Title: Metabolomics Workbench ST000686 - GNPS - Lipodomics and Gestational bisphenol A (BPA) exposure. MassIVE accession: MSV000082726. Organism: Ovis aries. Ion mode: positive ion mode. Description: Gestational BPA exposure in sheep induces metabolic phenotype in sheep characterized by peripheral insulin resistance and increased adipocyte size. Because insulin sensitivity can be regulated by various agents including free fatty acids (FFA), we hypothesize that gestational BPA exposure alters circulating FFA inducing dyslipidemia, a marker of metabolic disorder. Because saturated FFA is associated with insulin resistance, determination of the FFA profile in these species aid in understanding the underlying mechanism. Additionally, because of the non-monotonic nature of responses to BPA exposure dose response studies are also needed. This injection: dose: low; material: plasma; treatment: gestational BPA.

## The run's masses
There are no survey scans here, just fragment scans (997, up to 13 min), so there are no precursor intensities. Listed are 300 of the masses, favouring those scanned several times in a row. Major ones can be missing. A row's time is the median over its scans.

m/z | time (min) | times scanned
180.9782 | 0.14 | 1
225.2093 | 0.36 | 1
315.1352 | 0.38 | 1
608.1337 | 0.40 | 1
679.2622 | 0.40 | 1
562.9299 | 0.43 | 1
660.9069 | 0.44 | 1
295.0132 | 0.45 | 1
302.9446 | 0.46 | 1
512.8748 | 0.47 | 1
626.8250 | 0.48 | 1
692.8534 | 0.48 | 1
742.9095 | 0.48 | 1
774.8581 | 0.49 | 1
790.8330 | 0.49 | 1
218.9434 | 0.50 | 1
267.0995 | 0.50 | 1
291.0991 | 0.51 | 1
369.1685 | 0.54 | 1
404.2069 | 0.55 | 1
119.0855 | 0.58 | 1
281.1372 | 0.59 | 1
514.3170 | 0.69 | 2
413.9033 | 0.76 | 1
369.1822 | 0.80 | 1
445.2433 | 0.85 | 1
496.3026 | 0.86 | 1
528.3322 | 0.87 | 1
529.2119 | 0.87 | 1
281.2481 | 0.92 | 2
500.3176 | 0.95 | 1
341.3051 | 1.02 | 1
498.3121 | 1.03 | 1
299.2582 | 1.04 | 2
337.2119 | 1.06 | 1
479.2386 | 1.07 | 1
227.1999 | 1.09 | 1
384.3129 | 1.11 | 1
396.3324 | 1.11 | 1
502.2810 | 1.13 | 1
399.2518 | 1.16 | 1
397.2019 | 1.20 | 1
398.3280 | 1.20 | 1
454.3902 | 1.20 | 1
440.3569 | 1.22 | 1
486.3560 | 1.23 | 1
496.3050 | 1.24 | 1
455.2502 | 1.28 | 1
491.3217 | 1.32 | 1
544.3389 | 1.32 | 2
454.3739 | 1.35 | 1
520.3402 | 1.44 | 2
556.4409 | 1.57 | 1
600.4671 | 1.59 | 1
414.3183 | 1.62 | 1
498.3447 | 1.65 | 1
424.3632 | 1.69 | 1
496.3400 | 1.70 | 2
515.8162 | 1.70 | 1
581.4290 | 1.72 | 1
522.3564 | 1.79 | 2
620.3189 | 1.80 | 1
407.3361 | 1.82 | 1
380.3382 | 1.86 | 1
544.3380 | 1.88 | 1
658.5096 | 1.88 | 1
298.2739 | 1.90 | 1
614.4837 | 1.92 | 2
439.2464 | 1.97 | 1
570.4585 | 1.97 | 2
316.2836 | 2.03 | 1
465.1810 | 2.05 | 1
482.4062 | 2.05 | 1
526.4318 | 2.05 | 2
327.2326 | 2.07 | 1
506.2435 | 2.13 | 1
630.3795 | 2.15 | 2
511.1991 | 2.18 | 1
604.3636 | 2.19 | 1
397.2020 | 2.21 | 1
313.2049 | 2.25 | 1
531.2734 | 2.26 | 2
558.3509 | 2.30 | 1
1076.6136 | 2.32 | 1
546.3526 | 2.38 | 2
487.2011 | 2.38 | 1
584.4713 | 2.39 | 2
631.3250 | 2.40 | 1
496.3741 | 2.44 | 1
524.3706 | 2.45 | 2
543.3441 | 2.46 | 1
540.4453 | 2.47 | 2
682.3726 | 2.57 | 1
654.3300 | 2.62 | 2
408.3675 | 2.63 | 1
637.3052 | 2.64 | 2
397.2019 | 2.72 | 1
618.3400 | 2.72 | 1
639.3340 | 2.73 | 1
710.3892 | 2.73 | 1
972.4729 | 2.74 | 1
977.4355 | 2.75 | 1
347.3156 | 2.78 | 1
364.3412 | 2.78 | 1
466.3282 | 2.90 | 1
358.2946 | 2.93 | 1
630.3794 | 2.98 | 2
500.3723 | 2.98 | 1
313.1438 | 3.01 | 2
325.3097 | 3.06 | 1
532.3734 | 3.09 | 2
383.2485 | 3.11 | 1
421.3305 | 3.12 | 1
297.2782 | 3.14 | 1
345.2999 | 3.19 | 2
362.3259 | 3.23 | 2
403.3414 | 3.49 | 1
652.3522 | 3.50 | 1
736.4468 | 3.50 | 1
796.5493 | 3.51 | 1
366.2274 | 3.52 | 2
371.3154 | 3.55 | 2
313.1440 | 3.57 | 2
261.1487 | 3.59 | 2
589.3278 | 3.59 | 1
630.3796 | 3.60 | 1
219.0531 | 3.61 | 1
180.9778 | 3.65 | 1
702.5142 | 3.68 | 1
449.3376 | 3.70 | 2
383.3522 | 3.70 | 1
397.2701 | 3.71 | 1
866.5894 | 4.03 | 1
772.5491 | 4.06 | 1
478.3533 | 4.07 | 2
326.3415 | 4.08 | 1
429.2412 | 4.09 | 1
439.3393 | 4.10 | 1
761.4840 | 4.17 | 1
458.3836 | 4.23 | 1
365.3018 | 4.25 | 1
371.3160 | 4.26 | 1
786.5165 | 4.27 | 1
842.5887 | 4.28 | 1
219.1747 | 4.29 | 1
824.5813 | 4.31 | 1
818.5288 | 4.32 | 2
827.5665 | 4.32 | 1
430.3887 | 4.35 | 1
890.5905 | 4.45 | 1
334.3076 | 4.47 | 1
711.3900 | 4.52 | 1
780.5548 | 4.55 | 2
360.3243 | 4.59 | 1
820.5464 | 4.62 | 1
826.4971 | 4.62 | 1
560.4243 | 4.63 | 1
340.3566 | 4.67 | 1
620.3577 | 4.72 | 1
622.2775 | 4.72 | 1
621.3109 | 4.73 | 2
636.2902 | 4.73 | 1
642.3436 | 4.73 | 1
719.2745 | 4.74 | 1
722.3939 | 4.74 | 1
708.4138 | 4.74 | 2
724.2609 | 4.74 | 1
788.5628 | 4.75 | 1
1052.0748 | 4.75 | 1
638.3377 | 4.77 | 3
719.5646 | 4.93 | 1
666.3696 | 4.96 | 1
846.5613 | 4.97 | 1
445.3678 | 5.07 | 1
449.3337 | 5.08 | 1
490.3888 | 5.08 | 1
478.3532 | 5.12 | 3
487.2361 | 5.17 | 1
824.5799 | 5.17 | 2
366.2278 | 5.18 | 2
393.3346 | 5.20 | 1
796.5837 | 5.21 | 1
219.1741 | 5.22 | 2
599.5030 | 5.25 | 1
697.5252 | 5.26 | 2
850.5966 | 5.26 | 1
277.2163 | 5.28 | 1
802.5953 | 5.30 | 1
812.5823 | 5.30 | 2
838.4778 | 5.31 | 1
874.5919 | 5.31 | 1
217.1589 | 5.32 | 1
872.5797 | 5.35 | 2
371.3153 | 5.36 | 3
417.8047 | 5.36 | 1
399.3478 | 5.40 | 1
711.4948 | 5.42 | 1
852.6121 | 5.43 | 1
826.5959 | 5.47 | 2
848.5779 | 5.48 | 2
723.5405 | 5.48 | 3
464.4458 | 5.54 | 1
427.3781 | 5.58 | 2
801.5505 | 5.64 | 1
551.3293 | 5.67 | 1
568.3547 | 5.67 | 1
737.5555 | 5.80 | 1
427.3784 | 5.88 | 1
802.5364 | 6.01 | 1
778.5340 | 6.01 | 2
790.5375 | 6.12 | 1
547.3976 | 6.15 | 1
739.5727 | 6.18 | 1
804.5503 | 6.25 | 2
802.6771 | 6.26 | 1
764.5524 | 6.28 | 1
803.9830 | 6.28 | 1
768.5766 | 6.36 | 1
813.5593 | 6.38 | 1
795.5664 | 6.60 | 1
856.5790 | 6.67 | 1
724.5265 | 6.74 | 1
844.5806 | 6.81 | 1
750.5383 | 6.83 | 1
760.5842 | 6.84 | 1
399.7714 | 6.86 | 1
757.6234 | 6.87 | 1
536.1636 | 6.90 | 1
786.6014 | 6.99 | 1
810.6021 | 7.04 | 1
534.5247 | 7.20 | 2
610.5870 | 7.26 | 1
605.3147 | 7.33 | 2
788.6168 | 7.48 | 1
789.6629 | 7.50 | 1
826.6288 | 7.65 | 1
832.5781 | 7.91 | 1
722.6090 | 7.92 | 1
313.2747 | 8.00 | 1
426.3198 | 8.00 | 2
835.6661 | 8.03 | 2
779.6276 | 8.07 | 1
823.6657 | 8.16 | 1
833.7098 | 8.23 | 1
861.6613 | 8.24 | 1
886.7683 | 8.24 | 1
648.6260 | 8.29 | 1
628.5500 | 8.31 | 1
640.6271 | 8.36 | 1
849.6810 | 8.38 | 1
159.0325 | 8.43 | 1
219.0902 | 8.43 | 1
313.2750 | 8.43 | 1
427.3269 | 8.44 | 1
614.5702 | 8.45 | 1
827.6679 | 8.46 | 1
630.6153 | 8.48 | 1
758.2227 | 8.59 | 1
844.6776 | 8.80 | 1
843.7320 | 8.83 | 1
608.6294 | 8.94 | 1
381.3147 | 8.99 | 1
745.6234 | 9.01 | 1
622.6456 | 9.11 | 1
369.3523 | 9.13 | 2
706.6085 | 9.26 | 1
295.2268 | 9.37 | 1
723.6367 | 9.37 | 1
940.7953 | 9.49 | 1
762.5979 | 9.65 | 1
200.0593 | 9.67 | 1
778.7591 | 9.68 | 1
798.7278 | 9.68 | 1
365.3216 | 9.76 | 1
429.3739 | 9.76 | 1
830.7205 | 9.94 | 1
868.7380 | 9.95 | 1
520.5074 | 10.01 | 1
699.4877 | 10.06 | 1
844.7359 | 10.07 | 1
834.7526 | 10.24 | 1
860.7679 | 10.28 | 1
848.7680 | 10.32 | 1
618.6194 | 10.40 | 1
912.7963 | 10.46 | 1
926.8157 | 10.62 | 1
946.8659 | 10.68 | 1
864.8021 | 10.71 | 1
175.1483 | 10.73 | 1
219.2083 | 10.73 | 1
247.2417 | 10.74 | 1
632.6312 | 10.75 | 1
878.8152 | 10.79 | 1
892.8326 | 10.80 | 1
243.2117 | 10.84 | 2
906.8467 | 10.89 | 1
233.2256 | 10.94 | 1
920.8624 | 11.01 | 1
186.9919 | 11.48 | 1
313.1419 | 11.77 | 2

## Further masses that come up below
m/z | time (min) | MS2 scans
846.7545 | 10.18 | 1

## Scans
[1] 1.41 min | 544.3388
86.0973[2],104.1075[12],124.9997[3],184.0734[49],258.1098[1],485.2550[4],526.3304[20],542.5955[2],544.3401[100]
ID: lysophosphatidylcholine; LPC 20:4; C28H50NO7P; [M+H]+.
Assigned peaks:
  544.3401 precursor
  526.3304 C28H49NO6P+ (H2O lost)
  184.0734 C5H15NO4P+
  124.9997 C2H6O4P+
  104.1075 C5H14NO+

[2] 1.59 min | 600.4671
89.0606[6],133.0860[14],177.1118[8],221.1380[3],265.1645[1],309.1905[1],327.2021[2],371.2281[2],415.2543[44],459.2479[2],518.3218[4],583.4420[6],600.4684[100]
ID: [M+NH4]+ of C30H62O10; a weak lead is Polidocanol, CCCCCCCCCCCCOCCOCCOCCOCCOCCOCCOCCOCCOCCO or something close to it. (p = 0.66). Class: Organooxygen compounds.
Assigned peaks:
  600.4684 precursor
  583.4420 C30H63O10+ (NH3 lost)
  415.2543 C18H39O10+ (C12H27N lost)
  371.2281 C16H35O9+
  221.1380 C10H21O5+
  177.1118 C8H17O4+
  133.0860 C6H13O3+
  89.0606 C4H9O2+

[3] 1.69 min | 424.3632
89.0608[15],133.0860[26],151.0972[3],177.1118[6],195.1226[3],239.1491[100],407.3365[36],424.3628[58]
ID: [M+NH4]+ of C22H46O6; probably Laureth-5, CCCCCCCCCCCCOCCOCCOCCOCCOCCO or a near isomer. (p = 0.78). Class: Organooxygen compounds.
Assigned peaks:
  424.3628 precursor
  407.3365 C22H47O6+ (NH3 lost)
  239.1491 C10H23O6+ (C12H27N lost)

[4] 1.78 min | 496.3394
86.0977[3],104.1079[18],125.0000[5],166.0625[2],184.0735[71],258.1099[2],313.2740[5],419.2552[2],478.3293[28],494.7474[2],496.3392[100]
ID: [M+H]+ of LPC 16:0, C24H50NO7P (rule-based lipid annotation). Branching and the place of the chain on the backbone are not determined.
Assigned peaks:
  496.3392 precursor
  478.3293 C24H49NO6P+ (H2O lost)
  313.2740 C19H37O3+ (C5H14NO4P lost)
  184.0735 C5H15NO4P+
  125.0000 C2H6O4P+
  104.1079 C5H14NO+
  86.0977 C5H12N+

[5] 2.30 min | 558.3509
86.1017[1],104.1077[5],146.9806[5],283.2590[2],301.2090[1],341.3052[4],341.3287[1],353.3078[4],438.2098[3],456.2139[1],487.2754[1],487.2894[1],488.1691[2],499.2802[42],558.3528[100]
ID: Tentatively the lipid LPC 19:1 (C27H54NO7P, [M+Na]+). (p = 0.67).
Assigned peaks:
  558.3528 precursor
  499.2802 C24H45NaO7P+ (C3H9N lost)
  341.3052 C21H41O3+
  146.9806 C2H5NaO4P+
  104.1077 C5H14NO+

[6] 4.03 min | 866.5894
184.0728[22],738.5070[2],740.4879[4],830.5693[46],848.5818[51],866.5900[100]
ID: Tentatively the lipid PC 40:6;O2 (C48H84NO10P, [M+H]+). (p = 0.59).
Assigned peaks:
  866.5900 precursor
  848.5818 C48H83NO9P+ (H2O lost)
  830.5693 C48H81NO8P+ (2 H2O lost)
  740.4879 C40H71NO9P+ (C8H14O lost)
  184.0728 C5H15NO4P+

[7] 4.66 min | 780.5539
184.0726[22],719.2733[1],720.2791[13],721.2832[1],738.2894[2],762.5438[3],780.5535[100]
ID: phosphatidylcholine; PC 36:5; C44H78NO8P; [M+H]+.
Assigned peaks:
  780.5535 precursor
  762.5438 C44H77NO7P+ (H2O lost)
  184.0726 C5H15NO4P+

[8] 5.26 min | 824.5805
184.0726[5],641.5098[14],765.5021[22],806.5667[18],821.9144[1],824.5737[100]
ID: Tentatively the lipid PC 38:5;O (C46H82NO9P, [M+H]+). (p = 0.59).
Assigned peaks:
  824.5737 precursor
  806.5667 C46H81NO8P+ (H2O lost)
  765.5021 C43H74O9P+ (C3H9N lost)
  184.0726 C5H15NO4P+

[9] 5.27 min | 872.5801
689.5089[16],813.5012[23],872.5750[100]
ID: Likely the lipid PC 40:6;O (C48H84NO9P, [M+Na]+). (p = 0.83).
Assigned peaks:
  872.5750 precursor
  813.5012 C45H75NaO9P+ (C3H9N lost)

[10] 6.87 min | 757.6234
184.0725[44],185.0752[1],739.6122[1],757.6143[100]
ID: Lipid: SM 38:2;O2 (C43H85N2O6P, [M+H]+).
Assigned peaks:
  757.6143 precursor
  184.0725 C5H15NO4P+

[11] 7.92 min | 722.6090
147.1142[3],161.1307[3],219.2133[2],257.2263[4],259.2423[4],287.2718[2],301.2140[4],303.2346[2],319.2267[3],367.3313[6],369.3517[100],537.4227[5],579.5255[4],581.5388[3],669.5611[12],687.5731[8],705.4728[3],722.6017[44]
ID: Lipid CE 20:4;O2 (C47H76O4, [M+NH4]+); chains and positions are not fixed. (p = 0.91).
Assigned peaks:
  722.6017 precursor
  687.5731 C47H75O3+ (H2O + NH3 lost)
  669.5611 C47H73O2+ (2 H2O + NH3 lost)
  369.3517 C27H45+

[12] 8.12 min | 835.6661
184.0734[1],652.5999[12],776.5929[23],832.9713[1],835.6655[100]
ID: Lipid SM 42:2;O2 (C47H93N2O6P, [M+Na]+); chains and positions are not fixed. (p = 0.95).
Assigned peaks:
  835.6655 precursor
  776.5929 C44H84NNaO6P+ (C3H9N lost)

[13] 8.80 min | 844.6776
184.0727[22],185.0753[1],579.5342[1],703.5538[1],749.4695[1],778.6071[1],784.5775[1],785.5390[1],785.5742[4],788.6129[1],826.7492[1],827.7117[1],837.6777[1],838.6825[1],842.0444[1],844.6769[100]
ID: Fragments are those of a phosphatidylcholine. Mass fits PC 40:1, C48H94NO8P, as [M+H]+. Only the total of carbons and double bonds is known.
Assigned peaks:
  844.6769 precursor
  184.0727 C5H15NO4P+

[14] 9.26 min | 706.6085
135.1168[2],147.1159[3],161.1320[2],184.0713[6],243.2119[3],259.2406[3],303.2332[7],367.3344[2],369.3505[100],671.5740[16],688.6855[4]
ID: Lipid CE 20:4;O (C47H76O3, [M+NH4]+); chains and positions are not fixed. (p = 0.97).
Assigned peaks:
  671.5740 C47H75O2+ (H2O + NH3 lost)
  369.3505 C27H45+
  303.2332 C20H31O2+

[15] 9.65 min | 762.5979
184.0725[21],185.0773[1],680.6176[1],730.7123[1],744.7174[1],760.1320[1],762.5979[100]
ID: Level 3: PC 34:0 | C42H84NO8P | [M+H]+.
Assigned peaks:
  762.5979 precursor
  680.6176 C42H82NO5+ (H3O3P lost)
  184.0725 C5H15NO4P+

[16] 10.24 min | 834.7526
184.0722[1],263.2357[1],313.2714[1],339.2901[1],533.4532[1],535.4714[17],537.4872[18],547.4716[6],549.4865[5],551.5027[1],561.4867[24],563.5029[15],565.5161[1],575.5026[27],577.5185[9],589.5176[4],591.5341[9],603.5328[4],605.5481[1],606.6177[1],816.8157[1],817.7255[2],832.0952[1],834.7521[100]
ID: triacylglycerol; TG 49:2; C52H96O6; [M+NH4]+.
Assigned peaks:
  834.7521 precursor
  817.7255 C52H97O6+ (NH3 lost)
  603.5328 C39H71O4+
  591.5341 C38H71O4+
  589.5176 C38H69O4+
  577.5185 C37H69O4+
  575.5026 C37H67O4+
  563.5029 C36H67O4+
  561.4867 C36H65O4+
  549.4865 C35H65O4+
  547.4716 C35H63O4+
  537.4872 C34H65O4+
  535.4714 C34H63O4+
  533.4532 C34H61O4+

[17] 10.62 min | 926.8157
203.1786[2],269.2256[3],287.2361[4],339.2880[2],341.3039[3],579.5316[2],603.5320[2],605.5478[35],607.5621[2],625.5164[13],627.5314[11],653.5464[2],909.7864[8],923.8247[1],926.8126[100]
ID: triacylglycerol; TG 56:5; C59H104O6; [M+NH4]+.
Assigned peaks:
  926.8126 precursor
  909.7864 C59H105O6+ (NH3 lost)
  653.5464 C43H73O4+
  627.5314 C41H71O4+
  625.5164 C41H69O4+
  607.5621 C39H75O4+
  605.5478 C39H73O4+
  603.5320 C39H71O4+
  579.5316 C37H71O4+
  341.3039 C21H41O3+
  339.2880 C21H39O3+
  287.2361 C20H31O+
  269.2256 C20H29+
  203.1786 C15H23+

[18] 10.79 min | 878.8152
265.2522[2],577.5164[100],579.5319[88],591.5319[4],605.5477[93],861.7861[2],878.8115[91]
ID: [M+NH4]+ of TG 52:1, C55H104O6 (rule-based lipid annotation).
Assigned peaks:
  878.8115 precursor
  605.5477 C39H73O4+
  579.5319 C37H71O4+
  577.5164 C37H69O4+

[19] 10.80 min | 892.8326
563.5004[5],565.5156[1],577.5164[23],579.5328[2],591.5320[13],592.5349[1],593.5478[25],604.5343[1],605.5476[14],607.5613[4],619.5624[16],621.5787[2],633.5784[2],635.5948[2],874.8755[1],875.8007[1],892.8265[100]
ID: triacylglycerol; TG 53:1; C56H106O6; [M+NH4]+.
Assigned peaks:
  892.8265 precursor
  635.5948 C41H79O4+
  633.5784 C41H77O4+
  621.5787 C40H77O4+
  619.5624 C40H75O4+
  607.5613 C39H75O4+
  605.5476 C39H73O4+
  593.5478 C38H73O4+
  591.5320 C38H71O4+
  579.5328 C37H71O4+
  577.5164 C37H69O4+
  563.5004 C36H67O4+

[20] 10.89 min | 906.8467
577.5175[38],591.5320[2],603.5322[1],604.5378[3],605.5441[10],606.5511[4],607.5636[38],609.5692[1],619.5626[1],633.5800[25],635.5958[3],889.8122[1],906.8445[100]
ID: Level 3: TG 54:1 | C57H108O6 | [M+NH4]+.
Assigned peaks:
  906.8445 precursor
  635.5958 C41H79O4+
  633.5800 C41H77O4+
  607.5636 C39H75O4+
  591.5320 C38H71O4+
  577.5175 C37H69O4+

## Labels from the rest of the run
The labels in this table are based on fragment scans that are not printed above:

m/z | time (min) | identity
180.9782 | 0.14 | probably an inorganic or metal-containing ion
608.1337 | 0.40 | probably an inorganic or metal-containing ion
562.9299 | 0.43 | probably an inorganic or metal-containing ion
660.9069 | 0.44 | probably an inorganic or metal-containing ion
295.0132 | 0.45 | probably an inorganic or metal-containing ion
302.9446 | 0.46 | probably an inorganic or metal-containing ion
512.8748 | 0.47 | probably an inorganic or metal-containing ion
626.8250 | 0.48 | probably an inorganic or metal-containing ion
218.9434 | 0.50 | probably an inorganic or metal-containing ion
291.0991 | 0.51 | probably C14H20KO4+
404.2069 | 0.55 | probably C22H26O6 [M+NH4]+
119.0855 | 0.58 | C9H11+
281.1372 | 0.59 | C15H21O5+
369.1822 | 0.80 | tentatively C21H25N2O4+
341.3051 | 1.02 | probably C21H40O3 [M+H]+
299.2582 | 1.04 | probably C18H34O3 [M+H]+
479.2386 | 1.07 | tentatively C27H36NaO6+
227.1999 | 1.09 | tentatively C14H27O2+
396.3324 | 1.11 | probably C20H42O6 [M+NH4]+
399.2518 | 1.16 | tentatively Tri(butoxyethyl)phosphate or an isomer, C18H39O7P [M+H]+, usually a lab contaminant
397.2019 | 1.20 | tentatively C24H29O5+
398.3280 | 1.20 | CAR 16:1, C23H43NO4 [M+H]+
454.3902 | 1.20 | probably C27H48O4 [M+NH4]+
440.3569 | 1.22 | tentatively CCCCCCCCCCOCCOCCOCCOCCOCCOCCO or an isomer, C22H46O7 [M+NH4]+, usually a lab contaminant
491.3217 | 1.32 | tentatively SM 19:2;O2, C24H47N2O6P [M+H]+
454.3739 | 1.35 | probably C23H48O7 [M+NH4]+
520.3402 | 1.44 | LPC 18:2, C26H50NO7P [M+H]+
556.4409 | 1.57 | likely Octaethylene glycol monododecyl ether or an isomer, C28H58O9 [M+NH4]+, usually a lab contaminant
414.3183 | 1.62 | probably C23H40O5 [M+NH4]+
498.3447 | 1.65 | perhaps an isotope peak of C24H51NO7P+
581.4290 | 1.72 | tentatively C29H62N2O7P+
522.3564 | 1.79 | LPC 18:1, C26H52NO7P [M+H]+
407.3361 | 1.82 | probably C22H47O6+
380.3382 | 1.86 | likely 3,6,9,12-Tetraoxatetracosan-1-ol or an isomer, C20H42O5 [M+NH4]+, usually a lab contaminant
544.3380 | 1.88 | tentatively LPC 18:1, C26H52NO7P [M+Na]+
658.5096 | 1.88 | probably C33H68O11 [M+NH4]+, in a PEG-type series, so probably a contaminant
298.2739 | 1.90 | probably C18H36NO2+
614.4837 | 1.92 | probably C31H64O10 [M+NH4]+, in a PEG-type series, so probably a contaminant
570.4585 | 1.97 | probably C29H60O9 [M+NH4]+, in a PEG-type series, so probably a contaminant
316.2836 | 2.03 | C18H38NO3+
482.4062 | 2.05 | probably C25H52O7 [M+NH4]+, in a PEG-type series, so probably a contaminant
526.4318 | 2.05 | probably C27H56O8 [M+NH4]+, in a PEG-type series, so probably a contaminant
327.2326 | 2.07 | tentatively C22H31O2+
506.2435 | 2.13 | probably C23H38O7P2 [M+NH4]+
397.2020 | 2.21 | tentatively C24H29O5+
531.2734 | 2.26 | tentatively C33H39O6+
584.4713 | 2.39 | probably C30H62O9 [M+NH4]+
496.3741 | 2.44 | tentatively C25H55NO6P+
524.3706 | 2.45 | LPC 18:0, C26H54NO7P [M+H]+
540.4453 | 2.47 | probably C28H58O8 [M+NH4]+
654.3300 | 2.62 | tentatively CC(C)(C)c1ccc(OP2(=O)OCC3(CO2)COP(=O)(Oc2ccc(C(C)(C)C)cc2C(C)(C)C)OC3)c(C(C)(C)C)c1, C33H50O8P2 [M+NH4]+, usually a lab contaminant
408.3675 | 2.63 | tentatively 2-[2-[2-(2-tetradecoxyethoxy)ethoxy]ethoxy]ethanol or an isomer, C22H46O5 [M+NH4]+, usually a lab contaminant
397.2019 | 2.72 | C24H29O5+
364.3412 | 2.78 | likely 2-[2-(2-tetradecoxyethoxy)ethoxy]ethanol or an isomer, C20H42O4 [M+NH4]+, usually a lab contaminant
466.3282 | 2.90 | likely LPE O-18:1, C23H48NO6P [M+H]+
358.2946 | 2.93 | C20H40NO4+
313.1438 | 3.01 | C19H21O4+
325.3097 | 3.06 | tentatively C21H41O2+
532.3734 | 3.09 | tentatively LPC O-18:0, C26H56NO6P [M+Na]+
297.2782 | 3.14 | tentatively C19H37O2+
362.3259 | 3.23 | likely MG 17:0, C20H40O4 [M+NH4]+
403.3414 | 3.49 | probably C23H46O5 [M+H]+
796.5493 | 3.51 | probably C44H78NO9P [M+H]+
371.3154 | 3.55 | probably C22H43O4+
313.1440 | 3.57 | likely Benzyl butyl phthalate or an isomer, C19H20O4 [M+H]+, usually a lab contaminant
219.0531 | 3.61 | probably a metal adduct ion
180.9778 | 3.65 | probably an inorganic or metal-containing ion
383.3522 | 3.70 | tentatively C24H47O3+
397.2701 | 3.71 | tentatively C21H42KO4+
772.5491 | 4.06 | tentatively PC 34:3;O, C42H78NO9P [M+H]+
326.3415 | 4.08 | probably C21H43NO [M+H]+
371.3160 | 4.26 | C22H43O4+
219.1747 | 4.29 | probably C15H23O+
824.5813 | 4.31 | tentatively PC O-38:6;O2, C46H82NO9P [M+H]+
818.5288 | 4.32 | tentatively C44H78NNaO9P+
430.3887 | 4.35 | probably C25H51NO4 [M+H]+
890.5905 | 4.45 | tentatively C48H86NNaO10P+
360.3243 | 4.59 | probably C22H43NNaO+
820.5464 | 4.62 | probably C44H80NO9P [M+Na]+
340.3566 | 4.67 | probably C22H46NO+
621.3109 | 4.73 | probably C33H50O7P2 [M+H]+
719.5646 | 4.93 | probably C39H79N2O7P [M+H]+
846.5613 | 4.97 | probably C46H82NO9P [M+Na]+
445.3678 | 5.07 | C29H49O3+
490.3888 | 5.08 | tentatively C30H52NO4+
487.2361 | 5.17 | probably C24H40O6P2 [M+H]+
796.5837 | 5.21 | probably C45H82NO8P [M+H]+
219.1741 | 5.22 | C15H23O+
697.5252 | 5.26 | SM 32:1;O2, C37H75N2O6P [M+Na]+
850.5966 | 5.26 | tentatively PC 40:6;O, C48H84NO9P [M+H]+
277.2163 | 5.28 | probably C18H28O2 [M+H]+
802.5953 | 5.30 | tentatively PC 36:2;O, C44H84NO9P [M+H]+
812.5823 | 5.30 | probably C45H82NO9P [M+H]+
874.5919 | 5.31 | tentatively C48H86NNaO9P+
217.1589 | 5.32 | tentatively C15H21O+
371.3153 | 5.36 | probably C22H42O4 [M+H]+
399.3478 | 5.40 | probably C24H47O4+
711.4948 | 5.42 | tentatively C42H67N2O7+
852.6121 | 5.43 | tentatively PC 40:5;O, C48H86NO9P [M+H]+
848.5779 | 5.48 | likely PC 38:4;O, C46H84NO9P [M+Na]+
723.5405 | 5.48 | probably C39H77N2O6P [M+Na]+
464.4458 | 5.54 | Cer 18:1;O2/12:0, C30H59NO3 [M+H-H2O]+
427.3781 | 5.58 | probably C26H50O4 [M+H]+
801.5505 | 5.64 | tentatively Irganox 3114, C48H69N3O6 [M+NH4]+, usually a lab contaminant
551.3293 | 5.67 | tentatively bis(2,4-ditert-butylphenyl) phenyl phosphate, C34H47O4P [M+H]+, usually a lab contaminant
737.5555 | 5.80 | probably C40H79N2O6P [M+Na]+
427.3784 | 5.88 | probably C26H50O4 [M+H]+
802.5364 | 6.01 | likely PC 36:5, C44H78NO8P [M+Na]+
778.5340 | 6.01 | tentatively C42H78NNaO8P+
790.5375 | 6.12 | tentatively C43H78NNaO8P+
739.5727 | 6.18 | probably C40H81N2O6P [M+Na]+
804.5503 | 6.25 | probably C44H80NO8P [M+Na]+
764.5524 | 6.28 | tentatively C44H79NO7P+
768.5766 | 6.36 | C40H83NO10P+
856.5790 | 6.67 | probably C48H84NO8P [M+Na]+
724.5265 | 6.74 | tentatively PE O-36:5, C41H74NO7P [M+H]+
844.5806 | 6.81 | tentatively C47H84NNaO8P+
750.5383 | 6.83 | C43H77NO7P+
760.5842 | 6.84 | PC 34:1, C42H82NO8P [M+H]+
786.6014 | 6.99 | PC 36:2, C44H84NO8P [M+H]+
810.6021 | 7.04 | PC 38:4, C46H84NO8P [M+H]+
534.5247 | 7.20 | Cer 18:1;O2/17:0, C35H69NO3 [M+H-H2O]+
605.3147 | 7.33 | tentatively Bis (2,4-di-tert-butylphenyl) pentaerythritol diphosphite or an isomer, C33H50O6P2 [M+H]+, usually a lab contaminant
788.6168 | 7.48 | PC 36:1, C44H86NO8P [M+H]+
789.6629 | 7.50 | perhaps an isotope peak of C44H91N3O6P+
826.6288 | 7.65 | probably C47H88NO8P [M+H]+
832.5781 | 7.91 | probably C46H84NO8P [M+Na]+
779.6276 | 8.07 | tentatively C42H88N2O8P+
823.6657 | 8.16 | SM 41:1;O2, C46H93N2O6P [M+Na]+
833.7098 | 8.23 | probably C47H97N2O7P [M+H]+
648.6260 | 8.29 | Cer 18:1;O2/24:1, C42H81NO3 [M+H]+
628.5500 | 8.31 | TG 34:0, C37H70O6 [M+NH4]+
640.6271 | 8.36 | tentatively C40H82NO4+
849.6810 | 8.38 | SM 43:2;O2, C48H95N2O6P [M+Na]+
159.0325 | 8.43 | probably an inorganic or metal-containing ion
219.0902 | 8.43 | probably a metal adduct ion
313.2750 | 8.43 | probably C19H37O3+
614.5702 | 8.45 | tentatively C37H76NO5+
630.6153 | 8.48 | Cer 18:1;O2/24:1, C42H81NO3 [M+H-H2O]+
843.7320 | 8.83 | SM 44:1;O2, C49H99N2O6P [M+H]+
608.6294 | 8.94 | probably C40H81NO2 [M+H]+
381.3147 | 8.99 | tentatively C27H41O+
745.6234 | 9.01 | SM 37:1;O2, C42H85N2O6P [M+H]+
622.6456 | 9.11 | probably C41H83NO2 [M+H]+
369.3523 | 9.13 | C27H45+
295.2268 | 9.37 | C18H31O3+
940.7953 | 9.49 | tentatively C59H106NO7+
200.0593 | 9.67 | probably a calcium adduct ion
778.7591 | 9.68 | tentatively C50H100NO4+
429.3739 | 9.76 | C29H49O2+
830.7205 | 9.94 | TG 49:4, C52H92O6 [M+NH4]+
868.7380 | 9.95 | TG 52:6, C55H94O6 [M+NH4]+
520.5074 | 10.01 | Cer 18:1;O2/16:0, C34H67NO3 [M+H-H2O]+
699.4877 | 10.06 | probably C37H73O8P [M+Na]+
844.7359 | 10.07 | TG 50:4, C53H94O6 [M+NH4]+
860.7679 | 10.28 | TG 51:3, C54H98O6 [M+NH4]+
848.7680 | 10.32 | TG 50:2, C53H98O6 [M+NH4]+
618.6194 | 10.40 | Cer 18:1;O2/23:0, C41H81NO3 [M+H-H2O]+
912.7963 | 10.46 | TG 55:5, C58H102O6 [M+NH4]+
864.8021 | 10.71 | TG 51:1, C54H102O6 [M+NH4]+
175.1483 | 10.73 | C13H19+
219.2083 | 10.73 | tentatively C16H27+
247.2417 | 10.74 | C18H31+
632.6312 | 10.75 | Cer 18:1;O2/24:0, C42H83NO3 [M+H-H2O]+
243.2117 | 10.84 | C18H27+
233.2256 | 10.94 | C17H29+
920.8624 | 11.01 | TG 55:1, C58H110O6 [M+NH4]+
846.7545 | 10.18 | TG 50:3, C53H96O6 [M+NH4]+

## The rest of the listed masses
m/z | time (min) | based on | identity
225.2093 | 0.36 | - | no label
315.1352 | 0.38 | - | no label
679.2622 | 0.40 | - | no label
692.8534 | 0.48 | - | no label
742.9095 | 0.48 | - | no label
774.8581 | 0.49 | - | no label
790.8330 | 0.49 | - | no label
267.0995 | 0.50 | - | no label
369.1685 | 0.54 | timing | probably [M+H-H2O]+ of the molecule that gives 404.2069 (C22H26O6)
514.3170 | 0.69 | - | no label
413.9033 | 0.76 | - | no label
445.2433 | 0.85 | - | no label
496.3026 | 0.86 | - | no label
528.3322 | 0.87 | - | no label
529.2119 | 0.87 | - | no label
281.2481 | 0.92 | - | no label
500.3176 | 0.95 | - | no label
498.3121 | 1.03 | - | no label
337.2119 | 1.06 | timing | probably [M+K]+ of the molecule that gives 299.2582 (C18H34O3)
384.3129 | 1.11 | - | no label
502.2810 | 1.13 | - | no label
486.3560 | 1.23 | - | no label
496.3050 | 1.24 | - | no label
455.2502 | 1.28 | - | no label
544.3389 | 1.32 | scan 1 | LPC 20:4, C28H50NO7P [M+H]+
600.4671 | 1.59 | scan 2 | tentatively Polidocanol or an isomer, C30H62O10 [M+NH4]+, usually a lab contaminant
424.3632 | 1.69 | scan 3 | likely Laureth-5 or an isomer, C22H46O6 [M+NH4]+, usually a lab contaminant
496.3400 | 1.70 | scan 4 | LPC 16:0, C24H50NO7P [M+H]+
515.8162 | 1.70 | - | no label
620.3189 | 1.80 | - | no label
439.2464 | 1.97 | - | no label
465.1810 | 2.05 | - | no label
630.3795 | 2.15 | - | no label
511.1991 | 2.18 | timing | probably [M+Na]+ of the molecule that gives 506.2435 (C23H38O7P2)
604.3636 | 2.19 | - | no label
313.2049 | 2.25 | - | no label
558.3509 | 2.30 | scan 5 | tentatively LPC 19:1, C27H54NO7P [M+Na]+
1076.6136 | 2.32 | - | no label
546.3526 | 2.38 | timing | probably [M+Na]+ of the molecule that gives 524.3706 (LPC 18:0)
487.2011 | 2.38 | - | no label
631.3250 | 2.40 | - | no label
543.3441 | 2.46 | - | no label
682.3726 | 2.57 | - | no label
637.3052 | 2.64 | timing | probably [M+H]+ of the molecule that gives 654.3300 (C33H50O8P2), usually a lab contaminant
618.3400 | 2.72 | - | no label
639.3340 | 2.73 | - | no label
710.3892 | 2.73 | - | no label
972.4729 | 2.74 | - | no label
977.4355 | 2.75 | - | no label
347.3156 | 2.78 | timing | probably [M+H]+ of the molecule that gives 364.3412 (likely 2-[2-(2-tetradecoxyethoxy)ethoxy]ethanol or an isomer), usually a lab contaminant
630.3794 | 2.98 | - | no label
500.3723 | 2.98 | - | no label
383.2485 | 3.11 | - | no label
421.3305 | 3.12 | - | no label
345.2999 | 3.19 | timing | probably [M+H]+ of the molecule that gives 362.3259 (likely MG 17:0)
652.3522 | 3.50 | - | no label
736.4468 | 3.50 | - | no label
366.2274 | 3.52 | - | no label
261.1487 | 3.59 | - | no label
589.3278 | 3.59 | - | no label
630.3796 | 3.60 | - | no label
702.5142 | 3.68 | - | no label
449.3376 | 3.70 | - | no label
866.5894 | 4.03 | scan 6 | tentatively PC 40:6;O2, C48H84NO10P [M+H]+
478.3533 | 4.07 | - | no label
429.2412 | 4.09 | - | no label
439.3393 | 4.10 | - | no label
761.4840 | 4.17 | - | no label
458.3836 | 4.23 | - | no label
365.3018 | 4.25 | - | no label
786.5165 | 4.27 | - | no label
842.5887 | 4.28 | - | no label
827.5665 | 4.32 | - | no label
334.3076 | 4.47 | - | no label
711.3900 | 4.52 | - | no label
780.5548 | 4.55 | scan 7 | PC 36:5, C44H78NO8P [M+H]+
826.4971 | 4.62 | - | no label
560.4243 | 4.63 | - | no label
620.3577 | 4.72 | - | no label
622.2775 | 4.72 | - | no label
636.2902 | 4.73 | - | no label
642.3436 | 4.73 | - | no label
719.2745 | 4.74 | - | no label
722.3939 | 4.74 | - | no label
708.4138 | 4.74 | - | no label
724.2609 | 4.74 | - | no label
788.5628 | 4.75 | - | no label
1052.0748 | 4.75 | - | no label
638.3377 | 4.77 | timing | probably [M+NH4]+ of the molecule that gives 621.3109 (C33H50O7P2)
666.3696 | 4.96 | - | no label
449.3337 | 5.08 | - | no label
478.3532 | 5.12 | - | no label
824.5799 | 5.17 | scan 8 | tentatively PC 38:5;O, C46H82NO9P [M+H]+
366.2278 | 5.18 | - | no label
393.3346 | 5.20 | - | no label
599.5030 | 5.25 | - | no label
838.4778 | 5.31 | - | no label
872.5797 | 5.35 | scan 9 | likely PC 40:6;O, C48H84NO9P [M+Na]+
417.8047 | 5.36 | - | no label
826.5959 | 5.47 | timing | probably [M+H]+ of the molecule that gives 848.5779 (likely PC 38:4;O)
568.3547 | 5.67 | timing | probably [M+NH4]+ of the molecule that gives 551.3293 (tentatively bis(2,4-ditert-butylphenyl) phenyl phosphate), usually a lab contaminant
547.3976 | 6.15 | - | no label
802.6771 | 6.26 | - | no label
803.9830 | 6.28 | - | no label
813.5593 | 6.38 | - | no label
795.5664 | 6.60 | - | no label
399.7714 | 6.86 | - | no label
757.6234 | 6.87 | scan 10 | SM 38:2;O2, C43H85N2O6P [M+H]+
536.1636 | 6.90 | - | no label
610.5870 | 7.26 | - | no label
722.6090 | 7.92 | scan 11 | CE 20:4;O2, C47H76O4 [M+NH4]+
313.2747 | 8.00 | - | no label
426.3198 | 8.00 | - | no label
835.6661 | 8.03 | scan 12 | SM 42:2;O2, C47H93N2O6P [M+Na]+
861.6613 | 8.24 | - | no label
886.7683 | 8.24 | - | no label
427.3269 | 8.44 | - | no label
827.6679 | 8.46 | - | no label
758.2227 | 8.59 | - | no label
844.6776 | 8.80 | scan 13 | PC 40:1, C48H94NO8P [M+H]+
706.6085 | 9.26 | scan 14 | CE 20:4;O, C47H76O3 [M+NH4]+
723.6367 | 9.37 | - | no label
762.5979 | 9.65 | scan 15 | PC 34:0, C42H84NO8P [M+H]+
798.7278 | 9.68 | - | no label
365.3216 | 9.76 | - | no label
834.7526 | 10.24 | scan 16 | TG 49:2, C52H96O6 [M+NH4]+
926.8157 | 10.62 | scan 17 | TG 56:5, C59H104O6 [M+NH4]+
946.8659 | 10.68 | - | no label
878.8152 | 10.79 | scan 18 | TG 52:1, C55H104O6 [M+NH4]+
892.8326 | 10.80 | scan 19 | TG 53:1, C56H106O6 [M+NH4]+
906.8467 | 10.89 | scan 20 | TG 54:1, C57H108O6 [M+NH4]+
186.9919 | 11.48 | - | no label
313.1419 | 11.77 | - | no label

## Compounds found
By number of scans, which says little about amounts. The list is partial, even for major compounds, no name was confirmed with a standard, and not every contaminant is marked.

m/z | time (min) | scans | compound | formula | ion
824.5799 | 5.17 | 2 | tentatively PC 38:5;O | C46H82NO9P | [M+H]+
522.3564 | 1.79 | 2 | LPC 18:1 | C26H52NO7P | [M+H]+
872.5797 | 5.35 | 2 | likely PC 40:6;O | C48H84NO9P | [M+Na]+
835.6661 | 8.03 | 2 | SM 42:2;O2 | C47H93N2O6P | [M+Na]+
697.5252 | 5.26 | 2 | SM 32:1;O2 | C37H75N2O6P | [M+Na]+
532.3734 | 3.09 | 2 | tentatively LPC O-18:0 | C26H56NO6P | [M+Na]+
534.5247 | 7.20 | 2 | Cer 18:1;O2/17:0 | C35H69NO3 | [M+H-H2O]+
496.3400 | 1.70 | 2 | LPC 16:0 | C24H50NO7P | [M+H]+
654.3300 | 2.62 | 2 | tentatively CC(C)(C)c1ccc(OP2(=O)OCC3(CO2)COP(=O)(Oc2ccc(C(C)(C)C)cc2C(C)(C)C)OC3)c(C(C)(C)C)c1, usually a lab contaminant | C33H50O8P2 | [M+NH4]+
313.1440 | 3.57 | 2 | likely Benzyl butyl phthalate or an isomer, usually a lab contaminant | C19H20O4 | [M+H]+
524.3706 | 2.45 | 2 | LPC 18:0 | C26H54NO7P | [M+H]+
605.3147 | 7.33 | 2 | tentatively Bis (2,4-di-tert-butylphenyl) pentaerythritol diphosphite or an isomer, usually a lab contaminant | C33H50O6P2 | [M+H]+
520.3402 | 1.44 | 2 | LPC 18:2 | C26H50NO7P | [M+H]+
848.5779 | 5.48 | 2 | likely PC 38:4;O | C46H84NO9P | [M+Na]+
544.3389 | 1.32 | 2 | LPC 20:4 | C28H50NO7P | [M+H]+
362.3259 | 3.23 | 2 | likely MG 17:0 | C20H40O4 | [M+NH4]+
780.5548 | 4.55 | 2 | PC 36:5 | C44H78NO8P | [M+H]+
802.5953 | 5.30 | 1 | tentatively PC 36:2;O | C44H84NO9P | [M+H]+
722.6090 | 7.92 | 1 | CE 20:4;O2 | C47H76O4 | [M+NH4]+
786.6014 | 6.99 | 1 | PC 36:2 | C44H84NO8P | [M+H]+
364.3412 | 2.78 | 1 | likely 2-[2-(2-tetradecoxyethoxy)ethoxy]ethanol or an isomer, usually a lab contaminant | C20H42O4 | [M+NH4]+
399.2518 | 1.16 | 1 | tentatively Tri(butoxyethyl)phosphate or an isomer, usually a lab contaminant | C18H39O7P | [M+H]+
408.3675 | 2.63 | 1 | tentatively 2-[2-[2-(2-tetradecoxyethoxy)ethoxy]ethoxy]ethanol or an isomer, usually a lab contaminant | C22H46O5 | [M+NH4]+
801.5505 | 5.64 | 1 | tentatively Irganox 3114, usually a lab contaminant | C48H69N3O6 | [M+NH4]+
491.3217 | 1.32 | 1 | tentatively SM 19:2;O2 | C24H47N2O6P | [M+H]+
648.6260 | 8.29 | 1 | Cer 18:1;O2/24:1 | C42H81NO3 | [M+H]+
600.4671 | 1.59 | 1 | tentatively Polidocanol or an isomer, usually a lab contaminant | C30H62O10 | [M+NH4]+
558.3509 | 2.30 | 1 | tentatively LPC 19:1 | C27H54NO7P | [M+Na]+
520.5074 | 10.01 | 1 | Cer 18:1;O2/16:0 | C34H67NO3 | [M+H-H2O]+
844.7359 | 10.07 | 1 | TG 50:4 | C53H94O6 | [M+NH4]+
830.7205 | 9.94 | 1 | TG 49:4 | C52H92O6 | [M+NH4]+
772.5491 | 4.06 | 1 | tentatively PC 34:3;O | C42H78NO9P | [M+H]+
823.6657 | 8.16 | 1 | SM 41:1;O2 | C46H93N2O6P | [M+Na]+
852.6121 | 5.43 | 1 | tentatively PC 40:5;O | C48H86NO9P | [M+H]+
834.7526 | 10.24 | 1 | TG 49:2 | C52H96O6 | [M+NH4]+
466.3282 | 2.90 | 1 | likely LPE O-18:1 | C23H48NO6P | [M+H]+
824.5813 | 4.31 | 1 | tentatively PC O-38:6;O2 | C46H82NO9P | [M+H]+
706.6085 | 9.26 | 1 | CE 20:4;O | C47H76O3 | [M+NH4]+
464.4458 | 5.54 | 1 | Cer 18:1;O2/12:0 | C30H59NO3 | [M+H-H2O]+
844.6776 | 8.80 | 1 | PC 40:1 | C48H94NO8P | [M+H]+
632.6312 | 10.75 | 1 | Cer 18:1;O2/24:0 | C42H83NO3 | [M+H-H2O]+
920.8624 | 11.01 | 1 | TG 55:1 | C58H110O6 | [M+NH4]+
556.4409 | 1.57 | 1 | likely Octaethylene glycol monododecyl ether or an isomer, usually a lab contaminant | C28H58O9 | [M+NH4]+
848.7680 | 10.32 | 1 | TG 50:2 | C53H98O6 | [M+NH4]+
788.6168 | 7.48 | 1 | PC 36:1 | C44H86NO8P | [M+H]+
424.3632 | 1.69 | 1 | likely Laureth-5 or an isomer, usually a lab contaminant | C22H46O6 | [M+NH4]+
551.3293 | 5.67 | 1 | tentatively bis(2,4-ditert-butylphenyl) phenyl phosphate, usually a lab contaminant | C34H47O4P | [M+H]+
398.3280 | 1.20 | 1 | CAR 16:1 | C23H43NO4 | [M+H]+
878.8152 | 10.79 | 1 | TG 52:1 | C55H104O6 | [M+NH4]+
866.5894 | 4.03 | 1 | tentatively PC 40:6;O2 | C48H84NO10P | [M+H]+
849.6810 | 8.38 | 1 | SM 43:2;O2 | C48H95N2O6P | [M+Na]+
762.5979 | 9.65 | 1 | PC 34:0 | C42H84NO8P | [M+H]+
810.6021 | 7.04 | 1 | PC 38:4 | C46H84NO8P | [M+H]+
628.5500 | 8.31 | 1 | TG 34:0 | C37H70O6 | [M+NH4]+
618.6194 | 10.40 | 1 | Cer 18:1;O2/23:0 | C41H81NO3 | [M+H-H2O]+
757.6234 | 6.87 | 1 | SM 38:2;O2 | C43H85N2O6P | [M+H]+
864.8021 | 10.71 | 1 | TG 51:1 | C54H102O6 | [M+NH4]+
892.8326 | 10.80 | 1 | TG 53:1 | C56H106O6 | [M+NH4]+
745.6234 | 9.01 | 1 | SM 37:1;O2 | C42H85N2O6P | [M+H]+
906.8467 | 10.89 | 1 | TG 54:1 | C57H108O6 | [M+NH4]+
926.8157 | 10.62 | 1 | TG 56:5 | C59H104O6 | [M+NH4]+
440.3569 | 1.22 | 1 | tentatively CCCCCCCCCCOCCOCCOCCOCCOCCOCCO or an isomer, usually a lab contaminant | C22H46O7 | [M+NH4]+
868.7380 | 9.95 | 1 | TG 52:6 | C55H94O6 | [M+NH4]+
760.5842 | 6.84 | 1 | PC 34:1 | C42H82NO8P | [M+H]+
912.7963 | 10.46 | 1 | TG 55:5 | C58H102O6 | [M+NH4]+
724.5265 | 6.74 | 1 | tentatively PE O-36:5 | C41H74NO7P | [M+H]+
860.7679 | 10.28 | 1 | TG 51:3 | C54H98O6 | [M+NH4]+
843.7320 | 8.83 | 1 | SM 44:1;O2 | C49H99N2O6P | [M+H]+
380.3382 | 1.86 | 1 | likely 3,6,9,12-Tetraoxatetracosan-1-ol or an isomer, usually a lab contaminant | C20H42O5 | [M+NH4]+
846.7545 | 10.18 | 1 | TG 50:3 | C53H96O6 | [M+NH4]+